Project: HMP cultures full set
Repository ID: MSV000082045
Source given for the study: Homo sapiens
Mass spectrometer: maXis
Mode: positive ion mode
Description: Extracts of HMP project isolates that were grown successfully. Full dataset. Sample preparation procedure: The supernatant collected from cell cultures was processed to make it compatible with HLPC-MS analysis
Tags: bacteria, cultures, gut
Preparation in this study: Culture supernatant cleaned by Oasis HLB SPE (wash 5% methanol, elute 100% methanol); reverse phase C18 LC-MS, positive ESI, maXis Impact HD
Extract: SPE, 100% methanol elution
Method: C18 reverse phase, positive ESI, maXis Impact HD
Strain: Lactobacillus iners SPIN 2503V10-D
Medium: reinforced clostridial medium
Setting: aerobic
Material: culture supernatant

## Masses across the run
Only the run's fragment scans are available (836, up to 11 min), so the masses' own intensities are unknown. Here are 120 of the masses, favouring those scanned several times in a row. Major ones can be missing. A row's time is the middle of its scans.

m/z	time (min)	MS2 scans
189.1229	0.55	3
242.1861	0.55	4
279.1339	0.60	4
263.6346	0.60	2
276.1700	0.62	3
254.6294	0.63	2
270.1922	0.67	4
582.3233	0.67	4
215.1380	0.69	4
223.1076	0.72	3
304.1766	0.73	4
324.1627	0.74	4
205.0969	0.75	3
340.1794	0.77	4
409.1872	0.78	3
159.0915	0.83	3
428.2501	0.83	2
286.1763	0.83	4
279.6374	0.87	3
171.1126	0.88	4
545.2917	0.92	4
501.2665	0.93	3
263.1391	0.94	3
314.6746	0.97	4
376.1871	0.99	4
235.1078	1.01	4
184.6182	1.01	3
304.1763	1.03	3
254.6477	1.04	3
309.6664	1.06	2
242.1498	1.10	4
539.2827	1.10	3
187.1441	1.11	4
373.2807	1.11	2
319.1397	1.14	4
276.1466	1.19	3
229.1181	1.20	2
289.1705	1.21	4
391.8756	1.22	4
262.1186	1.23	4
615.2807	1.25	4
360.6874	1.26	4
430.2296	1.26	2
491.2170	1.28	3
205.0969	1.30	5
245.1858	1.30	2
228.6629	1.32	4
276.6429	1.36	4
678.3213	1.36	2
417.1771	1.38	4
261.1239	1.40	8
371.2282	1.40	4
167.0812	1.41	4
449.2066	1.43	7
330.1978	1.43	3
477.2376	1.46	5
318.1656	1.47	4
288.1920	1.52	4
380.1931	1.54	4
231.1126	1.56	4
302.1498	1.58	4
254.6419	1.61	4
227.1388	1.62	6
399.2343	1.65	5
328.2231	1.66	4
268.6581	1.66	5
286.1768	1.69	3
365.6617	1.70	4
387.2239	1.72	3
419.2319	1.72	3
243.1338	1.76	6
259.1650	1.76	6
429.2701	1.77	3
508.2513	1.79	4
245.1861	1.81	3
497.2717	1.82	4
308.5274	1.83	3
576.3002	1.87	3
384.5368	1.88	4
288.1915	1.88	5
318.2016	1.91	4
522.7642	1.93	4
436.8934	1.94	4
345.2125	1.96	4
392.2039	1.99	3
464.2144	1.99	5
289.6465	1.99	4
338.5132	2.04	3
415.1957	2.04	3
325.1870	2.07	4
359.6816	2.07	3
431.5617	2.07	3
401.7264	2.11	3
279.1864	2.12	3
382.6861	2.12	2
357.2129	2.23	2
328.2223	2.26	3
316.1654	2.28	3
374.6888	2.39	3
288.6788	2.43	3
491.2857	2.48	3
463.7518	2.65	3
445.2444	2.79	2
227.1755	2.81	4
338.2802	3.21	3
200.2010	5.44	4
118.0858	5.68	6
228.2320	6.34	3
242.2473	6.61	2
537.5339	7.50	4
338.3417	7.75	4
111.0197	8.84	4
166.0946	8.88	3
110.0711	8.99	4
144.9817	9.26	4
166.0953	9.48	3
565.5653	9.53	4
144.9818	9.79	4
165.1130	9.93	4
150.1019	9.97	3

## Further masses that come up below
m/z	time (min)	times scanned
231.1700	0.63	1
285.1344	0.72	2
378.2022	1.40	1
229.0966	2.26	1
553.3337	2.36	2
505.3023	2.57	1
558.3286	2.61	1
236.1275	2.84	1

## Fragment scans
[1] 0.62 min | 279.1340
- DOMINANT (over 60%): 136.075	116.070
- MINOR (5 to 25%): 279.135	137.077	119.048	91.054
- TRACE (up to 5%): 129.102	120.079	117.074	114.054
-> Fragments: 136.075 C8H10NO+, 119.048 C8H7O+, 116.070 C5H10NO2+, 91.054 C7H7+. Putatively tyrosyl-proline (C14H18N2O4, [M+H]+): NC(Cc1ccc(O)cc1)C(=O)N1CCCC1C(=O)O

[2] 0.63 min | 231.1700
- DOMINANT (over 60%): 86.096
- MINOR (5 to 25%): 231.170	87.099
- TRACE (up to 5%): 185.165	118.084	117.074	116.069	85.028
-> Fragments: 86.096 C5H12N+, 85.028 C4H5O2+. Tentatively H-Ile-Val-OH, CCC(C)C(N)C(=O)NC(C(=O)O)C(C)C or a related isomer (C11H22N2O3, [M+H]+). Estimated probability 0.51.

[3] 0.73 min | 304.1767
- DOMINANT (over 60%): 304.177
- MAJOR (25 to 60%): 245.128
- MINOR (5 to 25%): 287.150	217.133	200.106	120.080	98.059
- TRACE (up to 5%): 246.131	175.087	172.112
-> Fragments: 287.150 C15H19N4O2+, 245.128 C14H17N2O2+, 217.133 C13H17N2O+, 200.106 C13H14NO+, 175.087 C10H11N2O+, 98.059 C5H8NO+. [M+H]+ of C15H21N5O2; probably N=C(N)NCCCC1NC(=O)C(Cc2ccccc2)NC1=O or a near isomer. Estimated probability 0.75. Likely class: Carboxylic acids and derivatives.

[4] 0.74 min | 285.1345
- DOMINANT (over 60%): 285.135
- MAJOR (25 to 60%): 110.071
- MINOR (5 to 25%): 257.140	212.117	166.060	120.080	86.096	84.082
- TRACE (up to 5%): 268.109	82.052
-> Tentatively CYCLO(-HIS-PHE), O=C1NC(Cc2cnc[nH]2)C(=O)NC1Cc1ccccc1 or a related isomer (C15H16N4O2, [M+H]+). Estimated probability 0.68. Likely class: Carboxylic acids and derivatives.

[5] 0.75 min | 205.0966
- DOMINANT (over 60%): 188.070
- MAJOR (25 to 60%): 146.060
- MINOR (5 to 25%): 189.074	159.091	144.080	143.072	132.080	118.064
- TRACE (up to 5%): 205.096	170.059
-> Fragments: 188.070 C11H10NO2+, 146.060 C9H8NO+, 118.064 C8H8N+. Tryptophan, C11H12N2O2, [M+H]+, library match (level 2). SMILES NC(Cc1c[nH]c2ccccc12)C(=O)O The isomer O=C(O)CNCc1c[nH]c2ccccc12 fits about as well. Class: Indoles and derivatives.

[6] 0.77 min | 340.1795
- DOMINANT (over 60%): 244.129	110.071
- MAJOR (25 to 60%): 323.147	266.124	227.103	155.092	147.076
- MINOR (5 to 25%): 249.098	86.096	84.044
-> Tentatively Alogliptin, Cn1c(=O)cc(N2CCCC(N)C2)n(Cc2ccccc2C#N)c1=O or a related isomer (C18H21N5O2, [M+H]+). This scan alone may not settle the call. Estimated probability 0.64.
Ranked candidates for C18H21N5O2 [M+H]+:
38% Alogliptin, Cn1c(=O)cc(N2CCCC(N)C2)n(Cc2ccccc2C#N)c1=O
62% other

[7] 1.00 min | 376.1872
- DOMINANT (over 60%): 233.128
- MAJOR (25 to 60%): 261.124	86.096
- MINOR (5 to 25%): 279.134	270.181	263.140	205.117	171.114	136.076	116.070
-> Fragments: 279.134 C14H19N2O4+, 261.124 C14H17N2O3+, 233.128 C13H17N2O2+, 136.076 C8H10NO+, 116.070 C5H10NO2+, 86.096 C5H12N+. Tentatively Pro-Tyr-Pro, O=C(NC(Cc1ccc(O)cc1)C(=O)N1CCCC1C(=O)O)C1CCCN1 or a related isomer (C19H25N3O5, [M+H]+). Estimated probability 0.51.
Ranked candidates for C19H25N3O5 [M+H]+:
17% Pro-Tyr-Pro, O=C(NC(Cc1ccc(O)cc1)C(=O)N1CCCC1C(=O)O)C1CCCN1
83% other

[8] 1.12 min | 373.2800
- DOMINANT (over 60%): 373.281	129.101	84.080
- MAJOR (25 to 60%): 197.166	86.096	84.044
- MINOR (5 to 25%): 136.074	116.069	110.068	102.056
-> Tentatively Lys-Leu-Ile, CCC(C)C(NC(=O)C(CC(C)C)NC(=O)C(N)CCCCN)C(=O)O or a related isomer (C18H36N4O4, [M+H]+). Estimated probability 0.51.

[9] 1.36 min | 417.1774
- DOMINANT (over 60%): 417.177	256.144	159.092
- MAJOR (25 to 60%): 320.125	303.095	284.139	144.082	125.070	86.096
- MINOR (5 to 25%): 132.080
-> Fragment formulas: 303.095 C15H15N2O5+, 284.139 C16H18N3O2+, 256.144 C15H18N3O+, 159.092 C10H11N2+, 125.070 C6H9N2O+, 86.096 C5H12N+. [M+H]+ of C20H24N4O6; probably O=C(O)CC(NC(=O)C(Cc1c[nH]c2ccccc12)NC(=O)C1CCCN1)C(=O)O or a near isomer. Estimated probability 0.76.

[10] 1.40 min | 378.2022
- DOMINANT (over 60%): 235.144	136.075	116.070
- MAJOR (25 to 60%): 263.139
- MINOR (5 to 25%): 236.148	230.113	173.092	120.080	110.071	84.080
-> Tentatively Tyr-Val-Pro, CC(C)C(NC(=O)C(N)Cc1ccc(O)cc1)C(=O)N1CCCC1C(=O)O or a related isomer (C19H27N3O5, [M+H]+). Estimated probability 0.65. Likely class: Carboxylic acids and derivatives.

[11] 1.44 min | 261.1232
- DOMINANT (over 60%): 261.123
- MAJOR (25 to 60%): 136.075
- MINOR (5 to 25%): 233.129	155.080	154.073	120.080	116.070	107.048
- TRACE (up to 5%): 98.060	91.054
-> Characteristic ions: 136.075 tyrosine immonium, 107.048 hydroxybenzyl. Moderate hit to cyclo(tyrosyl-prolyl), O=C1C(Cc2ccc(O)cc2)N=C(O)C2CCCN12; C14H16N2O3 as [M+H]+. The formula is firmer than the structure.

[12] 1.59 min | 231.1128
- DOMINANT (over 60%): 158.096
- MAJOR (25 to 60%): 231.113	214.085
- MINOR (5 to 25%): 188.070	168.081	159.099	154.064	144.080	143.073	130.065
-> C13H14N2O2, seen as [M+H]+. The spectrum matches Tetrahydroharman-3-carboxylic acid, CC1NC(C(=O)O)Cc2c1[nH]c1ccccc21 (MSI level 2).

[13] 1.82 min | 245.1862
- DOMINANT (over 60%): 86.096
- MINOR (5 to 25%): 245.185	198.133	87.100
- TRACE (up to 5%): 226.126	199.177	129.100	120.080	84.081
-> Characteristic ions: 86.096 leucine/isoleucine immonium. Level 2: Leucylleucine | C12H24N2O3 | [M+H]+ | CC(C)CC(N)C(=O)NC(CC(C)C)C(=O)O Ambiguous: H-Leu-Ile-OH (CCC(C)C(NC(=O)C(N)CC(C)C)C(=O)O) fits too. Belongs to Carboxylic acids and derivatives.

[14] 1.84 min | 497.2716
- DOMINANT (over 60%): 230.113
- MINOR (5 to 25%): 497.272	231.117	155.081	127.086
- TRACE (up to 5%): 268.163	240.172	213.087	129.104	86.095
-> Tentatively CCC(C)C(NC(=O)C1CCCN1C(=O)CN)C(=O)N1CCCC1C(=O)NC(CC(N)=O)C(=O)O or a related isomer (C22H36N6O7, [M+H]+). Estimated probability 0.52. Likely class: Polypeptides.

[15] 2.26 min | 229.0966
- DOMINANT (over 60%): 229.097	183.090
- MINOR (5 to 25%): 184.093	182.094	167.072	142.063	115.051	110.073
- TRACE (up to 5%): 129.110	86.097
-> [M+H]+ of C13H12N2O2; best candidate, uncertain: CC1=NC(C(=O)O)Cc2c1[nH]c1ccccc21. This scan alone may not settle the call. Estimated probability 0.67.
Ranked candidates for C13H12N2O2 [M+H]+:
67% CC1=NC(C(=O)O)Cc2c1[nH]c1ccccc21
33% other

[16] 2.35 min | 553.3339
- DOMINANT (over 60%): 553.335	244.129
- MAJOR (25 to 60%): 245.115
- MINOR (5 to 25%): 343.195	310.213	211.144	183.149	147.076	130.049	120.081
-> Peaks explained: 244.129 C10H18N3O4+, 211.144 C11H19N2O2+, 183.149 C10H19N2O+, 147.076 C5H11N2O3+. Tentatively CC(C)CC(N)C(=O)N1CCCC1C(=O)NC(C(=O)N1CCCC1C(=O)NC(CCC(N)=O)C(=O)O)C(C)C or a related isomer (C26H44N6O7, [M+H]+). Estimated probability 0.58.

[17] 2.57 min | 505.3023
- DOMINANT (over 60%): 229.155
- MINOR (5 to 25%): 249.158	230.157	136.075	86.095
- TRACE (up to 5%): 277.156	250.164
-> Peaks explained: 249.158 C14H21N2O2+, 229.155 C11H21N2O3+, 136.075 C8H10NO+. Tentatively CCC(C)C(NC(=O)C1CCCN1C(=O)C(NC(=O)C(N)Cc1ccc(O)cc1)C(C)CC)C(=O)O or a related isomer (C26H40N4O6, [M+H]+). Estimated probability 0.53. Likely class: Polypeptides.
Ranked candidates for C26H40N4O6 [M+H]+:
38% CCC(C)C(NC(=O)C1CCCN1C(=O)C(NC(=O)C(N)Cc1ccc(O)cc1)C(C)CC)C(=O)O
3% CCC(C)C(NC(=O)C1CCCN1C(=O)C(CC(C)C)NC(=O)C(N)Cc1ccc(O)cc1)C(=O)O (in silico)
3% CCC(C)C(NC(=O)C(N)Cc1ccc(O)cc1)C(=O)N1CCCC1C(=O)NC(CC(C)C)C(=O)O (in silico)
56% other

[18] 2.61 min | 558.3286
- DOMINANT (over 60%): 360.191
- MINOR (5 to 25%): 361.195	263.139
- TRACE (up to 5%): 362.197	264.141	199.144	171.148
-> Fragments: 360.191 C19H26N3O4+, 263.139 C14H19N2O3+. [M+H]+ of C29H43N5O6; probably CC(C)C(N)C(=O)NC(C(=O)N1CCCC1C(=O)N1CCCC1C(=O)NC(Cc1ccccc1)C(=O)O)C(C)C or a near isomer. Estimated probability 0.78. Likely class: Polypeptides.

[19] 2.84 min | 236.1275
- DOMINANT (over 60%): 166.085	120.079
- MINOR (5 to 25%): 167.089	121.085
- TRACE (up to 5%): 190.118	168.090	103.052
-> [M+H]+, C13H17NO3, CCCC(=O)NC(Cc1ccccc1)C(=O)O, Phe-C4:0 [level 2]

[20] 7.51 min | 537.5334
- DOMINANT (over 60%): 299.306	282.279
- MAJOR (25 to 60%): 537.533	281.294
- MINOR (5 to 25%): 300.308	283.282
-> Tentatively N-[2-(hexadecanoylamino)ethyl]hexadecanamide, CCCCCCCCCCCCCCCC(=O)NCCNC(=O)CCCCCCCCCCCCCCC or a related isomer (C34H68N2O2, [M+H]+). Estimated probability 0.68.

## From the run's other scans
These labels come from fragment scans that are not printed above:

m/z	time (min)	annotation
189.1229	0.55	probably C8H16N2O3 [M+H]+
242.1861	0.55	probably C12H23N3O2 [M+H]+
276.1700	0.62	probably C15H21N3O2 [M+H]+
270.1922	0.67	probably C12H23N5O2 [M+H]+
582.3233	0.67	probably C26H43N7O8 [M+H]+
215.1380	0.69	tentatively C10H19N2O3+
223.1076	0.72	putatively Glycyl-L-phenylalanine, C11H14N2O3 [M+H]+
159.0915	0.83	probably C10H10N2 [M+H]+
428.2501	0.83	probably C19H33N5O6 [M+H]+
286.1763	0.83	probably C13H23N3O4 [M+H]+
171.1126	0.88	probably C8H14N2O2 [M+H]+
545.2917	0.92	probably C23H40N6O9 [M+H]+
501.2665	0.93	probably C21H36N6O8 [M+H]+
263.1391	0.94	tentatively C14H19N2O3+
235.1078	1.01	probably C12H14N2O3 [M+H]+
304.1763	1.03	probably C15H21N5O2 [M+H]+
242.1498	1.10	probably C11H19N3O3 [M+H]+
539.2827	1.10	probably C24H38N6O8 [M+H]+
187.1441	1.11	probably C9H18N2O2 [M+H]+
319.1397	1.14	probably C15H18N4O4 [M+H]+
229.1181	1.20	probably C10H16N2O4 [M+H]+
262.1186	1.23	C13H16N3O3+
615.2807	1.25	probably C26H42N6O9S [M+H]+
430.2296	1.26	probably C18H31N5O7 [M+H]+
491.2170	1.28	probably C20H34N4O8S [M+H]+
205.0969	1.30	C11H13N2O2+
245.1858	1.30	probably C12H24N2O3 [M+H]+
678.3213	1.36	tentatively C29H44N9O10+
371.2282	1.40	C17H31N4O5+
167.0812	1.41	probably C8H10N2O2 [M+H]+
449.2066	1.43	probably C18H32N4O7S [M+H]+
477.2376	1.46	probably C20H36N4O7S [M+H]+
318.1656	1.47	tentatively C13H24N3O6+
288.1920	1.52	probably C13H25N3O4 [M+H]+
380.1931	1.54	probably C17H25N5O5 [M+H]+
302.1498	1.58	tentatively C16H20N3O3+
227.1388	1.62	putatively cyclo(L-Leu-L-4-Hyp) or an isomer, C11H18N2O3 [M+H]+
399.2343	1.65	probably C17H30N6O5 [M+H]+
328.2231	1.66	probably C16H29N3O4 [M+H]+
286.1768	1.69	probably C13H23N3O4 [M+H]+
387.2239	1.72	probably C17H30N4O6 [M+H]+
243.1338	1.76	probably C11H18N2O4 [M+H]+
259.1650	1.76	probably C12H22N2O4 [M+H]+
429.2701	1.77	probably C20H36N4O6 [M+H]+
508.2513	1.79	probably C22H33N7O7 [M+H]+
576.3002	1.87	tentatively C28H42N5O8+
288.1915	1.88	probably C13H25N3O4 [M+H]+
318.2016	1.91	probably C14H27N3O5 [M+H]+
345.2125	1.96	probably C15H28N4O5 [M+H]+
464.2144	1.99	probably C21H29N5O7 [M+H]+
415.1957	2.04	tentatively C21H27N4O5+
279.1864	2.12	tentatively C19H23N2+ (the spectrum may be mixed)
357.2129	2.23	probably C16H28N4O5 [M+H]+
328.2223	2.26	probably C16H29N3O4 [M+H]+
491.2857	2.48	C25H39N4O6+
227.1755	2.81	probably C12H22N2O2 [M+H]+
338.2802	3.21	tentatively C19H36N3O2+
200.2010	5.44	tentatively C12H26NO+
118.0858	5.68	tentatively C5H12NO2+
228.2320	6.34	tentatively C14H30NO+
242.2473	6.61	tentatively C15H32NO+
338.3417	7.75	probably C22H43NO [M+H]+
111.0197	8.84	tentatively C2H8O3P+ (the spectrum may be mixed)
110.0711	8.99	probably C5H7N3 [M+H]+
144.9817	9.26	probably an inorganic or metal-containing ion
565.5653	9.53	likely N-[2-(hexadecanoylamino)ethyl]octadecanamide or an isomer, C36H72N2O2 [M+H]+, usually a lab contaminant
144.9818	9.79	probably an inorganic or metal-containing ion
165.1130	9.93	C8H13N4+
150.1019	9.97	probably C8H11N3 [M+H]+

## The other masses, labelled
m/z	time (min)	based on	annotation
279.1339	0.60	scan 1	putatively tyrosyl-proline, C14H18N2O4 [M+H]+
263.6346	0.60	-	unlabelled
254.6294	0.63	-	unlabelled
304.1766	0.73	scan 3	likely N=C(N)NCCCC1NC(=O)C(Cc2ccccc2)NC1=O or an isomer, C15H21N5O2 [M+H]+
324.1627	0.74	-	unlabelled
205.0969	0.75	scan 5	putatively Tryptophan or an isomer, C11H12N2O2 [M+H]+
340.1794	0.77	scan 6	tentatively Alogliptin or an isomer, C18H21N5O2 [M+H]+
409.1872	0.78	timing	probably [2M+H]+ of the molecule that gives 205.0969 (putatively Tryptophan or an isomer)
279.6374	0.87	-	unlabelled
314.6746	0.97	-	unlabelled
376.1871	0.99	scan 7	tentatively Pro-Tyr-Pro or an isomer, C19H25N3O5 [M+H]+
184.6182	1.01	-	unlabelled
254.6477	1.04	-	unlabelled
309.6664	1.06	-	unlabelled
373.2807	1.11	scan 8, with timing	tentatively Lys-Leu-Ile or an isomer, C18H36N4O4 [M+H]+, though it may just be [2M+H]+ of the molecule that gives 187.1441 (C9H18N2O2)
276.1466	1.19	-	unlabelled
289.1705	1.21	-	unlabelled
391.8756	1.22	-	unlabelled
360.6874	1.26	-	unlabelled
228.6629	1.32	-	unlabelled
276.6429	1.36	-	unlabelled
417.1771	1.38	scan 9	likely O=C(O)CC(NC(=O)C(Cc1c[nH]c2ccccc12)NC(=O)C1CCCN1)C(=O)O or an isomer, C20H24N4O6 [M+H]+
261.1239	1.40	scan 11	tentatively cyclo(tyrosyl-prolyl) or an isomer, C14H16N2O3 [M+H]+
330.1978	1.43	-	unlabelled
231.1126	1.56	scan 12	putatively Tetrahydroharman-3-carboxylic acid, C13H14N2O2 [M+H]+
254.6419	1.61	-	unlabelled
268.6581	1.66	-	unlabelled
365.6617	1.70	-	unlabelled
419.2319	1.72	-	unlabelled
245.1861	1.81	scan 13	putatively Leucylleucine or an isomer, C12H24N2O3 [M+H]+
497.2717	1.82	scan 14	tentatively CCC(C)C(NC(=O)C1CCCN1C(=O)CN)C(=O)N1CCCC1C(=O)NC(CC(N)=O)C(=O)O or an isomer, C22H36N6O7 [M+H]+
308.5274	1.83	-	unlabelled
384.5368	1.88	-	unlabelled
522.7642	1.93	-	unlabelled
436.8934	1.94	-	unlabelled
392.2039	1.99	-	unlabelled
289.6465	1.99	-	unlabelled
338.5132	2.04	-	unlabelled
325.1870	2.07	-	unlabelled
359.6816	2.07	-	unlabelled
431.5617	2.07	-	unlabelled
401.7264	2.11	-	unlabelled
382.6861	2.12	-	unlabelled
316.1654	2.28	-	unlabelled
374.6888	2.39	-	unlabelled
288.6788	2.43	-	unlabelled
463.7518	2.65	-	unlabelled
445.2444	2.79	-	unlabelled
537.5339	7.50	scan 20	tentatively N-[2-(hexadecanoylamino)ethyl]hexadecanamide or an isomer, C34H68N2O2 [M+H]+, usually a lab contaminant
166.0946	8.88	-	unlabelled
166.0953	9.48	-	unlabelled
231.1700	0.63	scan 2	tentatively H-Ile-Val-OH or an isomer, C11H22N2O3 [M+H]+
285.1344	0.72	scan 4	tentatively CYCLO(-HIS-PHE) or an isomer, C15H16N4O2 [M+H]+
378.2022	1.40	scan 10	tentatively Tyr-Val-Pro or an isomer, C19H27N3O5 [M+H]+
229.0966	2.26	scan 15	tentatively CC1=NC(C(=O)O)Cc2c1[nH]c1ccccc21, C13H12N2O2 [M+H]+
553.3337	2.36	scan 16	tentatively CC(C)CC(N)C(=O)N1CCCC1C(=O)NC(C(=O)N1CCCC1C(=O)NC(CCC(N)=O)C(=O)O)C(C)C or an isomer, C26H44N6O7 [M+H]+
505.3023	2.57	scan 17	tentatively CCC(C)C(NC(=O)C1CCCN1C(=O)C(NC(=O)C(N)Cc1ccc(O)cc1)C(C)CC)C(=O)O or an isomer, C26H40N4O6 [M+H]+
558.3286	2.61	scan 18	likely CC(C)C(N)C(=O)NC(C(=O)N1CCCC1C(=O)N1CCCC1C(=O)NC(Cc1ccccc1)C(=O)O)C(C)C or an isomer, C29H43N5O6 [M+H]+
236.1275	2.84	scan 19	putatively Phe-C4:0, C13H17NO3 [M+H]+

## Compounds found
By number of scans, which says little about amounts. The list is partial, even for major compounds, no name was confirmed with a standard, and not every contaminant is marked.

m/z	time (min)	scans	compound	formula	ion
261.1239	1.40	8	tentatively cyclo(tyrosyl-prolyl) or an isomer	C14H16N2O3	[M+H]+
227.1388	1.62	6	putatively cyclo(L-Leu-L-4-Hyp) or an isomer	C11H18N2O3	[M+H]+
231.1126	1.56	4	putatively Tetrahydroharman-3-carboxylic acid	C13H14N2O2	[M+H]+
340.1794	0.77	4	tentatively Alogliptin or an isomer	C18H21N5O2	[M+H]+
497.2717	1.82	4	tentatively CCC(C)C(NC(=O)C1CCCN1C(=O)CN)C(=O)N1CCCC1C(=O)NC(CC(N)=O)C(=O)O or an isomer	C22H36N6O7	[M+H]+
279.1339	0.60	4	putatively tyrosyl-proline	C14H18N2O4	[M+H]+
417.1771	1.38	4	likely O=C(O)CC(NC(=O)C(Cc1c[nH]c2ccccc12)NC(=O)C1CCCN1)C(=O)O or an isomer	C20H24N4O6	[M+H]+
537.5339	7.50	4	tentatively N-[2-(hexadecanoylamino)ethyl]hexadecanamide or an isomer, usually a lab contaminant	C34H68N2O2	[M+H]+
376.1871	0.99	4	tentatively Pro-Tyr-Pro or an isomer	C19H25N3O5	[M+H]+
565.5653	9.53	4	likely N-[2-(hexadecanoylamino)ethyl]octadecanamide or an isomer, usually a lab contaminant	C36H72N2O2	[M+H]+
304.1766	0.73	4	likely N=C(N)NCCCC1NC(=O)C(Cc2ccccc2)NC1=O or an isomer	C15H21N5O2	[M+H]+
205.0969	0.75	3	putatively Tryptophan or an isomer	C11H12N2O2	[M+H]+
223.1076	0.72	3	putatively Glycyl-L-phenylalanine	C11H14N2O3	[M+H]+
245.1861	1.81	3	putatively Leucylleucine or an isomer	C12H24N2O3	[M+H]+
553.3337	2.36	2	tentatively CC(C)CC(N)C(=O)N1CCCC1C(=O)NC(C(=O)N1CCCC1C(=O)NC(CCC(N)=O)C(=O)O)C(C)C or an isomer	C26H44N6O7	[M+H]+
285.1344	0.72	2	tentatively CYCLO(-HIS-PHE) or an isomer	C15H16N4O2	[M+H]+
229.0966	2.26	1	tentatively CC1=NC(C(=O)O)Cc2c1[nH]c1ccccc21	C13H12N2O2	[M+H]+
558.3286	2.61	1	likely CC(C)C(N)C(=O)NC(C(=O)N1CCCC1C(=O)N1CCCC1C(=O)NC(Cc1ccccc1)C(=O)O)C(C)C or an isomer	C29H43N5O6	[M+H]+
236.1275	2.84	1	putatively Phe-C4:0	C13H17NO3	[M+H]+
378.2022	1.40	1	tentatively Tyr-Val-Pro or an isomer	C19H27N3O5	[M+H]+
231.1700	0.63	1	tentatively H-Ile-Val-OH or an isomer	C11H22N2O3	[M+H]+
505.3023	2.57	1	tentatively CCC(C)C(NC(=O)C1CCCN1C(=O)C(NC(=O)C(N)Cc1ccc(O)cc1)C(C)CC)C(=O)O or an isomer	C26H40N4O6	[M+H]+